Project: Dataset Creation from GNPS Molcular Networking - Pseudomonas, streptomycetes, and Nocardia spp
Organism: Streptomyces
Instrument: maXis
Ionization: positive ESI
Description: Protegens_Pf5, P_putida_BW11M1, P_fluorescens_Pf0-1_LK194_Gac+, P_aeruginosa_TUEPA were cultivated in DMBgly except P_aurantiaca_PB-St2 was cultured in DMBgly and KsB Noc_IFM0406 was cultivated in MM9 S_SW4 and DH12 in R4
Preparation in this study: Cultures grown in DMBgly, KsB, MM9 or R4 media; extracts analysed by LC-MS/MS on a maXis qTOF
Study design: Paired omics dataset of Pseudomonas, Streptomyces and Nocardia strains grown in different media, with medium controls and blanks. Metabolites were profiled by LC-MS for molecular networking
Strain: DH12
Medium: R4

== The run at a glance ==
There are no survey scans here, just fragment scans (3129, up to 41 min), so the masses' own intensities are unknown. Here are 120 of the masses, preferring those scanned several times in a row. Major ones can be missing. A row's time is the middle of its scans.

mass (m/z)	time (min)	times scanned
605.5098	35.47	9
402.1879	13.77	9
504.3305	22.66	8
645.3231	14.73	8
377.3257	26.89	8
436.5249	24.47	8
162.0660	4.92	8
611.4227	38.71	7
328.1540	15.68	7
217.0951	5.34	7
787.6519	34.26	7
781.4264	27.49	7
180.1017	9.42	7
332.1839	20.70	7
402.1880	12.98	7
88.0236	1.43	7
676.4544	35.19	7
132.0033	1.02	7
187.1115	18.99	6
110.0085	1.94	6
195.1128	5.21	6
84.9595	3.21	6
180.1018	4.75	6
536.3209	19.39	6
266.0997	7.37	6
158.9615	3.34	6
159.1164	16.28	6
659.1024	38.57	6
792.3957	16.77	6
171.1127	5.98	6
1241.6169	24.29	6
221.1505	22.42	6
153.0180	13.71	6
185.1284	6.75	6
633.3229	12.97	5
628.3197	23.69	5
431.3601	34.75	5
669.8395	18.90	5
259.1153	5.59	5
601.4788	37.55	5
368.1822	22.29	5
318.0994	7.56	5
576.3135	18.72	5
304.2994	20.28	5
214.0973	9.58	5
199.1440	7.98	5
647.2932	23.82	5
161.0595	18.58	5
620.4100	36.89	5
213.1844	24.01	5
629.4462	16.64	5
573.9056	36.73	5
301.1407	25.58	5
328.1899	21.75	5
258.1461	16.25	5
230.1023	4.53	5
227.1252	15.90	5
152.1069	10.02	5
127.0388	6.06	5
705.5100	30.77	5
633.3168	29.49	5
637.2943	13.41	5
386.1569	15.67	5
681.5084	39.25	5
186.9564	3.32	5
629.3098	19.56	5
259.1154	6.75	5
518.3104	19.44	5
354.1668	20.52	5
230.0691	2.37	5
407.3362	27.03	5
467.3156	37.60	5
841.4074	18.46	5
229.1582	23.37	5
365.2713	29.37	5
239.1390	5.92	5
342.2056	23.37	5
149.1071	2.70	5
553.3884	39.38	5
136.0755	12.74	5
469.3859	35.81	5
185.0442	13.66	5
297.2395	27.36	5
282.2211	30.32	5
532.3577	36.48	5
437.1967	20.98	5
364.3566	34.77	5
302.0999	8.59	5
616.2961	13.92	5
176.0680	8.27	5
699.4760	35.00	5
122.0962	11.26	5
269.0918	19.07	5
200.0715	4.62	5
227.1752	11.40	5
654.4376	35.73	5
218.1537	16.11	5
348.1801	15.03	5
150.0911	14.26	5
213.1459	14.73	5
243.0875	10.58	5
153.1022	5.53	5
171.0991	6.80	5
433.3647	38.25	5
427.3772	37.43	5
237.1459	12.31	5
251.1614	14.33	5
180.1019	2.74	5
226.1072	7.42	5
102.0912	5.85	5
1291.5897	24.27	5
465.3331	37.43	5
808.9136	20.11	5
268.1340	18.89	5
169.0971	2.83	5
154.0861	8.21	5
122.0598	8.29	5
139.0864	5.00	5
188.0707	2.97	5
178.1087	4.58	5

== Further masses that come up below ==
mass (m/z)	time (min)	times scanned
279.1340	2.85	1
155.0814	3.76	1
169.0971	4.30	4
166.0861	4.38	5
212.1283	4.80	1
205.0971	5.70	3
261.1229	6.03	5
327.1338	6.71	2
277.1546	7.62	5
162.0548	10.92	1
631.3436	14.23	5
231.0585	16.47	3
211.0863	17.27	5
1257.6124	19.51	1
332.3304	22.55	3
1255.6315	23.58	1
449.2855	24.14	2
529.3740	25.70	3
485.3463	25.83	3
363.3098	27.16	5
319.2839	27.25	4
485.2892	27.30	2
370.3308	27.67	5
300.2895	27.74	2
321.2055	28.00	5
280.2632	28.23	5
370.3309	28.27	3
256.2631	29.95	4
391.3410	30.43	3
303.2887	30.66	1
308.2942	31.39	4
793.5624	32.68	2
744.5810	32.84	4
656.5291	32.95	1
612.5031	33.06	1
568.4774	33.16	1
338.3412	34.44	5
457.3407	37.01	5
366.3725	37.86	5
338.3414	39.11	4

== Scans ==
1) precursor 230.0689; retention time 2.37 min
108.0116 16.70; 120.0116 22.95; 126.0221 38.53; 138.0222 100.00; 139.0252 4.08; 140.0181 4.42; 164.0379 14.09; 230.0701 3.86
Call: [M+H]+, C6H15NO6S, O=S(=O)(O)CCNC(CO)(CO)CO, TES [level 2]. Belongs to Organic acids and derivatives / Organic sulfonic acids and derivatives.
Peak assignments:
108.0116: C2H6NO2S+
120.0116: C3H6NO2S+
126.0221: C2H8NO3S+
138.0222: C3H8NO3S+
164.0379: C5H10NO3S+
230.0701: C6H16NO6S+ (precursor)

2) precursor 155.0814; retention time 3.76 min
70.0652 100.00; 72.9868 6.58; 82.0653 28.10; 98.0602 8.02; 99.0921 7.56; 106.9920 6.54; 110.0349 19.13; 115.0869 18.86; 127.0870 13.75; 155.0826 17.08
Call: [M+H]+ of C7H10N2O2; a weak lead is Cyclo-prolylglycine, O=C1NCC(=O)N2CCCC12 or something close to it. (p = 0.58). Class: Carboxylic acids and derivatives.
Peak assignments:
70.0652: C4H8N+
82.0653: C5H8N+
98.0602: C5H8NO+
99.0921: C5H11N2+
127.0870: C6H11N2O+
155.0826: C7H11N2O2+ (precursor)

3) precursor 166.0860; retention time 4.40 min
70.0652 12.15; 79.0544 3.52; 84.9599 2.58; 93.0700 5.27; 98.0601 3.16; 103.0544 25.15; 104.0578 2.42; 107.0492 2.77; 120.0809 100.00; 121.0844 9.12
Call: C9H11NO2, seen as [M+H]+. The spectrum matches Phenylalanine, NC(Cc1ccccc1)C(=O)O (MSI level 2).
Peak assignments:
79.0544: C6H7+ from *c1ccccc1
93.0700: C7H9+ from *Cc1ccccc1
103.0544: C8H7+
107.0492: C7H7O+
120.0809: C8H10N+ phenylalanine immonium

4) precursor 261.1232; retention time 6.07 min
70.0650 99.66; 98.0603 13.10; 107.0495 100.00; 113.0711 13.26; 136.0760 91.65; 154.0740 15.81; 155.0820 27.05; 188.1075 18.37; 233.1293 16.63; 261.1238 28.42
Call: cyclo(tyrosyl-prolyl), C14H16N2O3, [M+H]+, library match (level 2). SMILES O=C1C(Cc2ccc(O)cc2)N=C(O)C2CCCN12.
Peak assignments:
70.0650: C4H8N+ pyrrolinium (proline/pyrrolidine immonium)
98.0603: C5H8NO+
107.0495: C7H7O+ hydroxybenzyl
113.0711: C5H9N2O+
136.0760: C8H10NO+ tyrosine immonium
154.0740: C7H10N2O2+•
155.0820: C7H11N2O2+ from *C1N=C(O)C2CCCN2C1=O
188.1075: C12H14NO+
233.1293: C13H17N2O2+
261.1238: C14H17N2O3+ (precursor)

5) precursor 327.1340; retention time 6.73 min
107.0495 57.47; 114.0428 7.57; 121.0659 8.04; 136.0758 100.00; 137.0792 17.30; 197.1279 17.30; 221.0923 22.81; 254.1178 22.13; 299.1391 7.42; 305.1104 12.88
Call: [M+H]+ of C18H18N2O4; a weak lead is O=C1NC(Cc2ccc(O)cc2)C(=O)NC1Cc1ccc(O)cc1 or something close to it. (p = 0.57). Class: Carboxylic acids and derivatives.
Peak assignments:
107.0495: C7H7O+
121.0659: C8H9O+
136.0758: C8H10NO+
221.0923: C11H13N2O3+
254.1178: C16H16NO2+
299.1391: C17H19N2O3+

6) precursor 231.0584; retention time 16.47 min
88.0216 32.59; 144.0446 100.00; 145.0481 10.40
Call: Tentatively 3-(4,5-dihydro-1,3-thiazole-2-carbonyl)-1H-indole, O=C(C1=NCCS1)c1c[nH]c2ccccc12 (C12H10N2OS, [M+H]+). (p = 0.56). Class: Indoles and derivatives.
Peak assignments:
88.0216: C3H6NS+
144.0446: C9H6NO+
Ranked candidates for C12H10N2OS [M+H]+:
3-(4,5-dihydro-1,3-thiazole-2-carbonyl)-1H-indole, O=C(C1=NCCS1)c1c[nH]c2ccccc12 (56%)
not listed (44%)

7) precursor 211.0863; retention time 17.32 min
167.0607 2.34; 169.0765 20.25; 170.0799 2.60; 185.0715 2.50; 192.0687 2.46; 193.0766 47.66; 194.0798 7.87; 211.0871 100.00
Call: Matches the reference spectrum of 1-acetyl beta carboline. Formula C13H10N2O, ion [M+H]+, structure CC(=O)c1nccc2c1[nH]c1ccccc12. Isomers are not excluded.
Peak assignments:
167.0607: C11H7N2+
169.0765: C11H9N2+
185.0715: C11H9N2O+
193.0766: C13H9N2+
211.0871: C13H11N2O+ (precursor)

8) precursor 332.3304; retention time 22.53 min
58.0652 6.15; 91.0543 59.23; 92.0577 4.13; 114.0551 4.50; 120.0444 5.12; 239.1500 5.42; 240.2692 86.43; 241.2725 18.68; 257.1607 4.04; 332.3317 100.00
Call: [M]+ of C23H42N: Benzyl-dimethyl-tetradecylammonium, CCCCCCCCCCCCCC[N+](C)(C)Cc1ccccc1, or an isomer much like it. (p = 0.93). Class: Benzene and substituted derivatives.
Peak assignments:
58.0652: C3H8N+
91.0543: C7H7+
240.2692: C16H34N+
332.3317: C23H42N+ (precursor)

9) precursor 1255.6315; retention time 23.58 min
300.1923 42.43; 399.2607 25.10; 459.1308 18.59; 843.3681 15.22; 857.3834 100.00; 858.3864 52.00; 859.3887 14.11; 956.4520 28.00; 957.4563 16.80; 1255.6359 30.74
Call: [M+H]+ of C62H86N12O16; a weak lead is Actinomycin D, Cc1c2oc3c(C)ccc(C(=O)NC4C(=O)NC(C(C)C)C(=O)N5CCCC5C(=O)N(C)CC(=O)N(C)C(C(C)C)C(=O)OC4C)c3nc-2c(C(=O)NC2C(=O)NC(C(C)C)C(=O)N3CCCC3C(=O)N(C)CC(=O)N(C)C(C(C)C)C(=O)OC2C)c(N)c1=O or something close to it. (p = 0.66). Class: Peptidomimetics.
Peak assignments:
300.1923: C14H26N3O4+
1255.6359: C62H87N12O16+ (precursor)

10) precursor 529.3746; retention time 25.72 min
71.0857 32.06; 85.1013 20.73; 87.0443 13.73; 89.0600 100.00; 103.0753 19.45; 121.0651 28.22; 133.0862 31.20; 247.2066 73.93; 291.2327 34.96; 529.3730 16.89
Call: [M+H]+ of C29H52O8; a weak lead is CCCCCCCCCc1ccc(OCCOCCOCCOCCOCCOCCOCCO)cc1 or something close to it. (p = 0.52). Class: Phenol ethers.
Peak assignments:
71.0857: C5H11+
85.1013: C6H13+
87.0443: C4H7O2+
103.0753: C5H11O2+
121.0651: C8H9O+
247.2066: C17H27O+
291.2327: C19H31O2+
529.3730: C29H53O8+ (precursor)
Ranked candidates for C29H52O8 [M+H]+:
CCCCCCCCCc1ccc(OCCOCCOCCOCCOCCOCCOCCO)cc1 (43%)
CCCCCCC(C)(C)c1ccc(OCCOCCOCCOCCOCCOCCOCCO)cc1 (5%)
CCCCCCCCCc1ccccc1OCCOCCOCCOCCOCCOCCOCCO (3%)
not listed (49%)

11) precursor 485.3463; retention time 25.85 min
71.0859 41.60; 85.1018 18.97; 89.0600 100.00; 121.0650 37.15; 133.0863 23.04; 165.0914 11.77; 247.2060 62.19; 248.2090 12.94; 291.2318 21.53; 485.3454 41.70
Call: [M+H]+ of C27H48O7; a weak lead is CCCCCCCCCc1ccc(OCCOCCOCCOCCOCCOCCO)cc1 or something close to it. (p = 0.52). Class: Phenol ethers.
Peak assignments:
71.0859: C5H11+
85.1018: C6H13+
121.0650: C8H9O+
165.0914: C10H13O2+
247.2060: C17H27O+
291.2318: C19H31O2+
485.3454: C27H49O7+ (precursor)
Ranked candidates for C27H48O7 [M+H]+:
CCCCCCCCCc1ccc(OCCOCCOCCOCCOCCOCCO)cc1 (32%)
CCCCCCC(C)(C)c1ccc(OCCOCCOCCOCCOCCOCCO)cc1 (12%)
CCC(C)CCC(CC)c1ccc(OCCOCCOCCOCCOCCOCCO)cc1 (4%)
not listed (52%)

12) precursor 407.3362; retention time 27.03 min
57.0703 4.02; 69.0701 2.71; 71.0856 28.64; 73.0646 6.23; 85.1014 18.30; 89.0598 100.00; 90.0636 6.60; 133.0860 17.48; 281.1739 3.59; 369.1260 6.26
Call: C22H46O6, [M+H]+: Laureth-5 or an isomer (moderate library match). C(CC)CCCCCCCCCOCCOCCOCCOCCOCCO Chain, branch and double-bond positions are not determined.
Peak assignments:
57.0703: C4H9+
69.0701: C5H9+
71.0856: C5H11+
73.0646: C4H9O+
85.1014: C6H13+

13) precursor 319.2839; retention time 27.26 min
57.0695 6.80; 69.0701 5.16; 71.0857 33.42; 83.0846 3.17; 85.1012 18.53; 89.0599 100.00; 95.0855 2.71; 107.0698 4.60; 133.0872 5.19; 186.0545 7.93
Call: C18H38O4, [M+H]+: Triethylene Glycol Monododecyl Ether or an isomer (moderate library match). CCCCCCCCCCCCOCCOCCOCCO Branching and double-bond position are not determined by this spectrum.
Peak assignments:
57.0695: C4H9+
71.0857: C5H11+
85.1012: C6H13+
107.0698: C4H11O3+

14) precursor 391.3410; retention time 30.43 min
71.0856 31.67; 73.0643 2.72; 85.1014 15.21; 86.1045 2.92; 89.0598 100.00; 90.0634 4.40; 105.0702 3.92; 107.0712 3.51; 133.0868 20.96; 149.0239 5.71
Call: [M+H]+ of C22H46O5; a weak lead is 2-[2-[2-(2-tetradecoxyethoxy)ethoxy]ethoxy]ethanol, CCCCCCCCCCCCCCOCCOCCOCCOCCO or something close to it. (p = 0.63).
Peak assignments:
71.0856: C5H11+
85.1014: C6H13+

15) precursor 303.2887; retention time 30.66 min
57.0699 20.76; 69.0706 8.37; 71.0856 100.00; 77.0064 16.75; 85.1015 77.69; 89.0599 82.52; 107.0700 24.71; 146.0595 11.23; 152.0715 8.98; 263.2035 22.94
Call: [M+H]+ of C18H38O3; a weak lead is 2-(2-tetradecoxyethoxy)ethanol, CCCCCCCCCCCCCCOCCOCCO or something close to it. (p = 0.51). Class: Organooxygen compounds.
Peak assignments:
57.0699: C4H9+
69.0706: C5H9+
71.0856: C5H11+
85.1015: C6H13+
107.0700: C4H11O3+

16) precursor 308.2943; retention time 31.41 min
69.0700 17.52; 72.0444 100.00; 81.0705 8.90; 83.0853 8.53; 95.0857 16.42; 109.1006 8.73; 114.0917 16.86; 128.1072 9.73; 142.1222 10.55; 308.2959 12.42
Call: A weak lead: FA 18:2 amide of dimethylamine, C20H37NO, [M+H]+. (p = 0.59).
Peak assignments:
69.0700: C5H9+
72.0444: C3H6NO+
81.0705: C6H9+
83.0853: C6H11+
95.0857: C7H11+
109.1006: C8H13+
114.0917: C6H12NO+
128.1072: C7H14NO+
142.1222: C8H16NO+
308.2959: C20H38NO+ (precursor)

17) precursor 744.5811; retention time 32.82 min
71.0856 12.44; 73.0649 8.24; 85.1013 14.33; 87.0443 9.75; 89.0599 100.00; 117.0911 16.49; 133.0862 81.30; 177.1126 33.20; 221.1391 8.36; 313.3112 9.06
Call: [M+NH4]+ of C38H78O12; a weak lead is CCCCCCCCCCCCCCCCOCCOCCOCCOCCOCCOCCOCCOCCOCCOCCOCCO or something close to it. (p = 0.60). Class: Organooxygen compounds.
Peak assignments:
71.0856: C5H11+
73.0649: C4H9O+
85.1013: C6H13+
87.0443: C4H7O2+
89.0599: C4H9O2+
117.0911: C6H13O2+
133.0862: C6H13O3+
177.1126: C8H17O4+
221.1391: C10H21O5+
313.3112: C20H41O2+

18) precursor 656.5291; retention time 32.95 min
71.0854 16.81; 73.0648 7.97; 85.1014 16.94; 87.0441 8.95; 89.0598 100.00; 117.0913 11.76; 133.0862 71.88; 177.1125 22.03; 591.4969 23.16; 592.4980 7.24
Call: [M+NH4]+ of C34H70O10; a weak lead is CCCCCCCCCCCCCCCCOCCOCCOCCOCCOCCOCCOCCOCCOCCO or something close to it. (p = 0.64). Class: Organooxygen compounds.
Peak assignments:
71.0854: C5H11+
73.0648: C4H9O+
85.1014: C6H13+
87.0441: C4H7O2+
117.0913: C6H13O2+

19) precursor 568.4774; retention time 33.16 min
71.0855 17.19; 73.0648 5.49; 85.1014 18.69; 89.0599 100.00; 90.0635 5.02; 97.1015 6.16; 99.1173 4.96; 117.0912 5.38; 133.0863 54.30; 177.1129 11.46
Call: [M+NH4]+ of C30H62O8; a weak lead is CCCCCCCCCCCCCCCCOCCOCCOCCOCCOCCOCCOCCO or something close to it. (p = 0.68). Class: Organooxygen compounds.
Peak assignments:
71.0855: C5H11+
73.0648: C4H9O+
85.1014: C6H13+
97.1015: C7H13+
99.1173: C7H15+
117.0912: C6H13O2+

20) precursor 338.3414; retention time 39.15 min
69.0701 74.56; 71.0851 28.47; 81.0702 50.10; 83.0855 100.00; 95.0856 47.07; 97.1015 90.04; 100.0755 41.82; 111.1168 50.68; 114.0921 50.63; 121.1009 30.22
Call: Lipid FA 22:1 amide (C22H43NO, [M+H]+), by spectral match. (fatty acid amide).
Peak assignments:
69.0701: C5H9+
71.0851: C5H11+
81.0702: C6H9+
83.0855: C6H11+
95.0856: C7H11+
97.1015: C7H13+
100.0755: C5H10NO+
111.1168: C8H15+
114.0921: C6H12NO+
121.1009: C9H13+

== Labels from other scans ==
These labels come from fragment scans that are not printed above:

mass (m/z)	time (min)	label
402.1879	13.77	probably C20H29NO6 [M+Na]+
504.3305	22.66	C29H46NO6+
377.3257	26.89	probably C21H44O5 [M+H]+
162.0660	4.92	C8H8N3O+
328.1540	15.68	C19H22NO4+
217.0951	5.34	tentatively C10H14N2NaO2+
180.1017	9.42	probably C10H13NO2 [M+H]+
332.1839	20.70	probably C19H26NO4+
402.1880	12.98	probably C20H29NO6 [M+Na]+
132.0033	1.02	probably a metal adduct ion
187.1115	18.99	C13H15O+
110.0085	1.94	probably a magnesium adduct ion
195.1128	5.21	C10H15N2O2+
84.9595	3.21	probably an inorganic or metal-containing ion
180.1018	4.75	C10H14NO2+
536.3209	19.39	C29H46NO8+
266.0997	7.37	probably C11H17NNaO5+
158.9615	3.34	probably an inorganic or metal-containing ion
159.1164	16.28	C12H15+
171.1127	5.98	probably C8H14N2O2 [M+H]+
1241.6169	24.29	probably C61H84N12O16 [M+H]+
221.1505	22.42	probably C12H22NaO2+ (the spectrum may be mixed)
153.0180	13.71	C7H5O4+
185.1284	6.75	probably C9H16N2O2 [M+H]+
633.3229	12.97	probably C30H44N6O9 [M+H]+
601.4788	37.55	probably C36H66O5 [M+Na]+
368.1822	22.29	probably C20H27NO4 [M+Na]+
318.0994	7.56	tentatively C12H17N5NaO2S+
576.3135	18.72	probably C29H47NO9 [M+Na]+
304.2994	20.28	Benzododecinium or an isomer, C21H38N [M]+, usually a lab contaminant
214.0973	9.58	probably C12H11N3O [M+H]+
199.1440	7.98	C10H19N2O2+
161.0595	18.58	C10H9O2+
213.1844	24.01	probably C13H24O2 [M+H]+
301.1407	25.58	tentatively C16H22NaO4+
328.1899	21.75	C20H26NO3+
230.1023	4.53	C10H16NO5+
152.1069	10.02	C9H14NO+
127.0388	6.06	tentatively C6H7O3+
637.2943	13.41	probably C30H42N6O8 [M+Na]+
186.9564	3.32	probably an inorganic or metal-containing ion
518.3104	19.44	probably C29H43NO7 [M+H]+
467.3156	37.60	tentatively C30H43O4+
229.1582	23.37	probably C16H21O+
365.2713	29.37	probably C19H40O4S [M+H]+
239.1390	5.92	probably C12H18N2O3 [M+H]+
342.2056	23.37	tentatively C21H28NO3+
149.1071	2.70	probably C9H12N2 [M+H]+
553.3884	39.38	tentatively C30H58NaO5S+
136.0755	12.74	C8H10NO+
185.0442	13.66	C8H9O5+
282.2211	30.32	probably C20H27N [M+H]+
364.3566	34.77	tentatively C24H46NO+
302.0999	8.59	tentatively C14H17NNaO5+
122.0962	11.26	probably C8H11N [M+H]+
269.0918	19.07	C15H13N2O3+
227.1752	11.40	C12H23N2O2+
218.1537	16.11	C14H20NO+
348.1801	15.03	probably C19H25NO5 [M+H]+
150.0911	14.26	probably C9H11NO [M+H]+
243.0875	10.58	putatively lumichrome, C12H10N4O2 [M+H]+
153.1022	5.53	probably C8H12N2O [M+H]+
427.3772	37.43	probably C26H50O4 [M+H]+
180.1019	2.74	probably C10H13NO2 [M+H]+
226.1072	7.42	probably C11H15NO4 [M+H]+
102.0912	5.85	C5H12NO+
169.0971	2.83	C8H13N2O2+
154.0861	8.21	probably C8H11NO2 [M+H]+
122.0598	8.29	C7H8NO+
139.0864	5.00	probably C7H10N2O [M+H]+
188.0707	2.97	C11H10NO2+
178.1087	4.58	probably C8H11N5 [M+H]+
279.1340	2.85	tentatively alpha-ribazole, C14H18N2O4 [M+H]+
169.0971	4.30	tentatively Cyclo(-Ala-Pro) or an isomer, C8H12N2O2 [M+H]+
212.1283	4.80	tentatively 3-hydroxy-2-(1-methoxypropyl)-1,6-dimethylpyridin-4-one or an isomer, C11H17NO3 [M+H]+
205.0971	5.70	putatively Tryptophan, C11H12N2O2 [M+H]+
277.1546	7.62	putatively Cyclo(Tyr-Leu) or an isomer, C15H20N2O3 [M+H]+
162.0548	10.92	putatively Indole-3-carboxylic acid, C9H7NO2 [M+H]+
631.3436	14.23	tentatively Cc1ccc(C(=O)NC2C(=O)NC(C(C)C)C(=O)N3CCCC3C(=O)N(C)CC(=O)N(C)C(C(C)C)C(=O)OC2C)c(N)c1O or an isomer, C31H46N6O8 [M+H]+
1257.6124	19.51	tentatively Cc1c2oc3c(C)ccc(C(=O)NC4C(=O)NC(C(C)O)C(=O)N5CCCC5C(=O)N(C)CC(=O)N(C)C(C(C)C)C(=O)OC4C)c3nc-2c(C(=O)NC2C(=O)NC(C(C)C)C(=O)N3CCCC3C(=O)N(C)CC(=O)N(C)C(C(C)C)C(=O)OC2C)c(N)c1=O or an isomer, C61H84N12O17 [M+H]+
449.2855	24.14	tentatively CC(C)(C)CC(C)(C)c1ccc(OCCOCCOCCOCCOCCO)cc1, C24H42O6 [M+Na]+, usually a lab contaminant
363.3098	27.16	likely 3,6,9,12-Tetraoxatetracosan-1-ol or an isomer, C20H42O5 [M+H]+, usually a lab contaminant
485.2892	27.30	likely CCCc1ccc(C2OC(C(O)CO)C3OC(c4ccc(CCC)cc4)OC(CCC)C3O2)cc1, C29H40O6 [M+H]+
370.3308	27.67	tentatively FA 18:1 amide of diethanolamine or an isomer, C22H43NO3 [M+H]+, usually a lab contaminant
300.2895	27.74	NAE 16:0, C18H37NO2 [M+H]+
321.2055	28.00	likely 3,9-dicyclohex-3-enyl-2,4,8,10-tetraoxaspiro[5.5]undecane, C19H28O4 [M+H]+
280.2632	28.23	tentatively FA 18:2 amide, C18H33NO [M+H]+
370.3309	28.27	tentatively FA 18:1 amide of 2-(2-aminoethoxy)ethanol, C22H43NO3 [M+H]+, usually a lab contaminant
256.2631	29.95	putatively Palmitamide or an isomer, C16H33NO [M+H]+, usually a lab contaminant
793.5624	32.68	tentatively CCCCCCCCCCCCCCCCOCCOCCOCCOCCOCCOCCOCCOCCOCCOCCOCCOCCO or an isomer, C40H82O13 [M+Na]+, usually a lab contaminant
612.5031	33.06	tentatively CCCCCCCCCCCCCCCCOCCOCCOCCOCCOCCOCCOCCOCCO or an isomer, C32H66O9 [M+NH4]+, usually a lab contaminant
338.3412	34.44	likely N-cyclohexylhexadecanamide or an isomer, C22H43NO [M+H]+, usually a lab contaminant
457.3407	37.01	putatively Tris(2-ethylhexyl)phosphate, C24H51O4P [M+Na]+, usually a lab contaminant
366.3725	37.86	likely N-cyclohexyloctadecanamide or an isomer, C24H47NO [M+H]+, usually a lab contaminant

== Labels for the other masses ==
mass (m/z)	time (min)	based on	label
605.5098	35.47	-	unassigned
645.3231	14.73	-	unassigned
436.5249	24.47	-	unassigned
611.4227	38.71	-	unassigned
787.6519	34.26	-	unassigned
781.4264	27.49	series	likely a PEG-type polymer or detergent, one of a series 44.026 Da apart in neutral mass
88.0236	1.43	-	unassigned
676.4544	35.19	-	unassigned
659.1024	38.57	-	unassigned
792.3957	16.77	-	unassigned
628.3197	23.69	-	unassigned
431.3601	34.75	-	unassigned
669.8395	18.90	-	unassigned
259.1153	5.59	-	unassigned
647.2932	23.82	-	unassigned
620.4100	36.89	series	likely a PEG-type polymer or detergent, one of a series 44.026 Da apart in neutral mass
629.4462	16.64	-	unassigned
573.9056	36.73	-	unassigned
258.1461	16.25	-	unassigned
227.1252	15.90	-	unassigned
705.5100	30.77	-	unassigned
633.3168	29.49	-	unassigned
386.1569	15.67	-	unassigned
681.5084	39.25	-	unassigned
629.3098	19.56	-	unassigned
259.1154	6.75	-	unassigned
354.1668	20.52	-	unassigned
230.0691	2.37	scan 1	putatively TES, C6H15NO6S [M+H]+, usually a lab contaminant
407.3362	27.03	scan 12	tentatively Laureth-5 or an isomer, C22H46O6 [M+H]+, usually a lab contaminant
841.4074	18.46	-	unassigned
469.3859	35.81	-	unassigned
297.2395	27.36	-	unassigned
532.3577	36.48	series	likely a PEG-type polymer or detergent, one of a series 44.026 Da apart in neutral mass
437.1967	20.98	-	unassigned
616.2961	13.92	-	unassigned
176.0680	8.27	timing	probably [M+Na]+ of the molecule that gives 154.0861 (C8H11NO2)
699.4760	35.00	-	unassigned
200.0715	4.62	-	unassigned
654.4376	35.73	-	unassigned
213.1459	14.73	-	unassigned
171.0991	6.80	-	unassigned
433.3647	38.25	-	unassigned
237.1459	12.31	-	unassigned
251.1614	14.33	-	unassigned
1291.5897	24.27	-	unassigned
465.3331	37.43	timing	probably [M+K]+ of the molecule that gives 427.3772 (C26H50O4)
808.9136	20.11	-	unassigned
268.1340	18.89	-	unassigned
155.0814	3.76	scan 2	tentatively Cyclo-prolylglycine or an isomer, C7H10N2O2 [M+H]+
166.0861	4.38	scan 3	putatively Phenylalanine, C9H11NO2 [M+H]+
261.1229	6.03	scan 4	putatively cyclo(tyrosyl-prolyl), C14H16N2O3 [M+H]+
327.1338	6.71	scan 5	tentatively O=C1NC(Cc2ccc(O)cc2)C(=O)NC1Cc1ccc(O)cc1 or an isomer, C18H18N2O4 [M+H]+
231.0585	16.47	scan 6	tentatively 3-(4,5-dihydro-1,3-thiazole-2-carbonyl)-1H-indole, C12H10N2OS [M+H]+
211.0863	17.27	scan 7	putatively 1-acetyl beta carboline, C13H10N2O [M+H]+
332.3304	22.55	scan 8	Benzyl-dimethyl-tetradecylammonium or an isomer, C23H42N [M]+, usually a lab contaminant
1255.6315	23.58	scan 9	tentatively Actinomycin D or an isomer, C62H86N12O16 [M+H]+
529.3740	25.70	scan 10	tentatively CCCCCCCCCc1ccc(OCCOCCOCCOCCOCCOCCOCCO)cc1 or an isomer, C29H52O8 [M+H]+, usually a lab contaminant
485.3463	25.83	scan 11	tentatively CCCCCCCCCc1ccc(OCCOCCOCCOCCOCCOCCO)cc1 or an isomer, C27H48O7 [M+H]+, usually a lab contaminant
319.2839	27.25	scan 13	tentatively Triethylene Glycol Monododecyl Ether or an isomer, C18H38O4 [M+H]+, usually a lab contaminant
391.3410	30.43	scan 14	tentatively 2-[2-[2-(2-tetradecoxyethoxy)ethoxy]ethoxy]ethanol or an isomer, C22H46O5 [M+H]+, usually a lab contaminant
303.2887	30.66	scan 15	tentatively 2-(2-tetradecoxyethoxy)ethanol or an isomer, C18H38O3 [M+H]+, usually a lab contaminant
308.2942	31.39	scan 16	tentatively FA 18:2 amide of dimethylamine, C20H37NO [M+H]+
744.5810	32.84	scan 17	tentatively CCCCCCCCCCCCCCCCOCCOCCOCCOCCOCCOCCOCCOCCOCCOCCOCCO or an isomer, C38H78O12 [M+NH4]+, usually a lab contaminant
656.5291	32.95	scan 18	tentatively CCCCCCCCCCCCCCCCOCCOCCOCCOCCOCCOCCOCCOCCOCCO or an isomer, C34H70O10 [M+NH4]+, usually a lab contaminant
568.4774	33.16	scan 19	tentatively CCCCCCCCCCCCCCCCOCCOCCOCCOCCOCCOCCOCCO or an isomer, C30H62O8 [M+NH4]+, usually a lab contaminant
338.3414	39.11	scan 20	putatively FA 22:1 amide, C22H43NO [M+H]+, usually a lab contaminant

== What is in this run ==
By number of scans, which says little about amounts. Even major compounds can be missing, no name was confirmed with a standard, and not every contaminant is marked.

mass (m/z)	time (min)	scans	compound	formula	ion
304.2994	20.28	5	Benzododecinium or an isomer, usually a lab contaminant	C21H38N	[M]+
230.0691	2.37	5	putatively TES, usually a lab contaminant	C6H15NO6S	[M+H]+
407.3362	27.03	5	tentatively Laureth-5 or an isomer, usually a lab contaminant	C22H46O6	[M+H]+
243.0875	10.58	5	putatively lumichrome	C12H10N4O2	[M+H]+
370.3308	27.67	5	tentatively FA 18:1 amide of diethanolamine or an isomer, usually a lab contaminant	C22H43NO3	[M+H]+
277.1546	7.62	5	putatively Cyclo(Tyr-Leu) or an isomer	C15H20N2O3	[M+H]+
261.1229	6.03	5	putatively cyclo(tyrosyl-prolyl)	C14H16N2O3	[M+H]+
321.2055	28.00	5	likely 3,9-dicyclohex-3-enyl-2,4,8,10-tetraoxaspiro[5.5]undecane	C19H28O4	[M+H]+
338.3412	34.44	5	likely N-cyclohexylhexadecanamide or an isomer, usually a lab contaminant	C22H43NO	[M+H]+
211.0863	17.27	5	putatively 1-acetyl beta carboline	C13H10N2O	[M+H]+
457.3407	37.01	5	putatively Tris(2-ethylhexyl)phosphate, usually a lab contaminant	C24H51O4P	[M+Na]+
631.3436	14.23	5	tentatively Cc1ccc(C(=O)NC2C(=O)NC(C(C)C)C(=O)N3CCCC3C(=O)N(C)CC(=O)N(C)C(C(C)C)C(=O)OC2C)c(N)c1O or an isomer	C31H46N6O8	[M+H]+
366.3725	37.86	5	likely N-cyclohexyloctadecanamide or an isomer, usually a lab contaminant	C24H47NO	[M+H]+
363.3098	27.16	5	likely 3,6,9,12-Tetraoxatetracosan-1-ol or an isomer, usually a lab contaminant	C20H42O5	[M+H]+
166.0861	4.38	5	putatively Phenylalanine	C9H11NO2	[M+H]+
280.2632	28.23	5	tentatively FA 18:2 amide	C18H33NO	[M+H]+
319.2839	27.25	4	tentatively Triethylene Glycol Monododecyl Ether or an isomer, usually a lab contaminant	C18H38O4	[M+H]+
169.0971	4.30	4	tentatively Cyclo(-Ala-Pro) or an isomer	C8H12N2O2	[M+H]+
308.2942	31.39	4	tentatively FA 18:2 amide of dimethylamine	C20H37NO	[M+H]+
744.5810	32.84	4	tentatively CCCCCCCCCCCCCCCCOCCOCCOCCOCCOCCOCCOCCOCCOCCOCCOCCO or an isomer, usually a lab contaminant	C38H78O12	[M+NH4]+
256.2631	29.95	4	putatively Palmitamide or an isomer, usually a lab contaminant	C16H33NO	[M+H]+
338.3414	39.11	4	putatively FA 22:1 amide, usually a lab contaminant	C22H43NO	[M+H]+
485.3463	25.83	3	tentatively CCCCCCCCCc1ccc(OCCOCCOCCOCCOCCOCCO)cc1 or an isomer, usually a lab contaminant	C27H48O7	[M+H]+
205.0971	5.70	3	putatively Tryptophan	C11H12N2O2	[M+H]+
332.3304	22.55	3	Benzyl-dimethyl-tetradecylammonium or an isomer, usually a lab contaminant	C23H42N	[M]+
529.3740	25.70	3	tentatively CCCCCCCCCc1ccc(OCCOCCOCCOCCOCCOCCOCCO)cc1 or an isomer, usually a lab contaminant	C29H52O8	[M+H]+
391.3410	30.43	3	tentatively 2-[2-[2-(2-tetradecoxyethoxy)ethoxy]ethoxy]ethanol or an isomer, usually a lab contaminant	C22H46O5	[M+H]+
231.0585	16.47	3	tentatively 3-(4,5-dihydro-1,3-thiazole-2-carbonyl)-1H-indole	C12H10N2OS	[M+H]+
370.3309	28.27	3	tentatively FA 18:1 amide of 2-(2-aminoethoxy)ethanol, usually a lab contaminant	C22H43NO3	[M+H]+
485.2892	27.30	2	likely CCCc1ccc(C2OC(C(O)CO)C3OC(c4ccc(CCC)cc4)OC(CCC)C3O2)cc1	C29H40O6	[M+H]+
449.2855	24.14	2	tentatively CC(C)(C)CC(C)(C)c1ccc(OCCOCCOCCOCCOCCO)cc1, usually a lab contaminant	C24H42O6	[M+Na]+
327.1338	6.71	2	tentatively O=C1NC(Cc2ccc(O)cc2)C(=O)NC1Cc1ccc(O)cc1 or an isomer	C18H18N2O4	[M+H]+
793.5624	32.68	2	tentatively CCCCCCCCCCCCCCCCOCCOCCOCCOCCOCCOCCOCCOCCOCCOCCOCCOCCO or an isomer, usually a lab contaminant	C40H82O13	[M+Na]+
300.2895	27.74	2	NAE 16:0	C18H37NO2	[M+H]+
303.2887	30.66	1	tentatively 2-(2-tetradecoxyethoxy)ethanol or an isomer, usually a lab contaminant	C18H38O3	[M+H]+
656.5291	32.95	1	tentatively CCCCCCCCCCCCCCCCOCCOCCOCCOCCOCCOCCOCCOCCOCCO or an isomer, usually a lab contaminant	C34H70O10	[M+NH4]+
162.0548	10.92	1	putatively Indole-3-carboxylic acid	C9H7NO2	[M+H]+
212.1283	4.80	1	tentatively 3-hydroxy-2-(1-methoxypropyl)-1,6-dimethylpyridin-4-one or an isomer	C11H17NO3	[M+H]+
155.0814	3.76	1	tentatively Cyclo-prolylglycine or an isomer	C7H10N2O2	[M+H]+
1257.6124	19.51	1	tentatively Cc1c2oc3c(C)ccc(C(=O)NC4C(=O)NC(C(C)O)C(=O)N5CCCC5C(=O)N(C)CC(=O)N(C)C(C(C)C)C(=O)OC4C)c3nc-2c(C(=O)NC2C(=O)NC(C(C)C)C(=O)N3CCCC3C(=O)N(C)CC(=O)N(C)C(C(C)C)C(=O)OC2C)c(N)c1=O or an isomer	C61H84N12O17	[M+H]+
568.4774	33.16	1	tentatively CCCCCCCCCCCCCCCCOCCOCCOCCOCCOCCOCCOCCO or an isomer, usually a lab contaminant	C30H62O8	[M+NH4]+
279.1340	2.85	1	tentatively alpha-ribazole	C14H18N2O4	[M+H]+
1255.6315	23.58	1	tentatively Actinomycin D or an isomer	C62H86N12O16	[M+H]+
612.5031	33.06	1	tentatively CCCCCCCCCCCCCCCCOCCOCCOCCOCCOCCOCCOCCOCCO or an isomer, usually a lab contaminant	C32H66O9	[M+NH4]+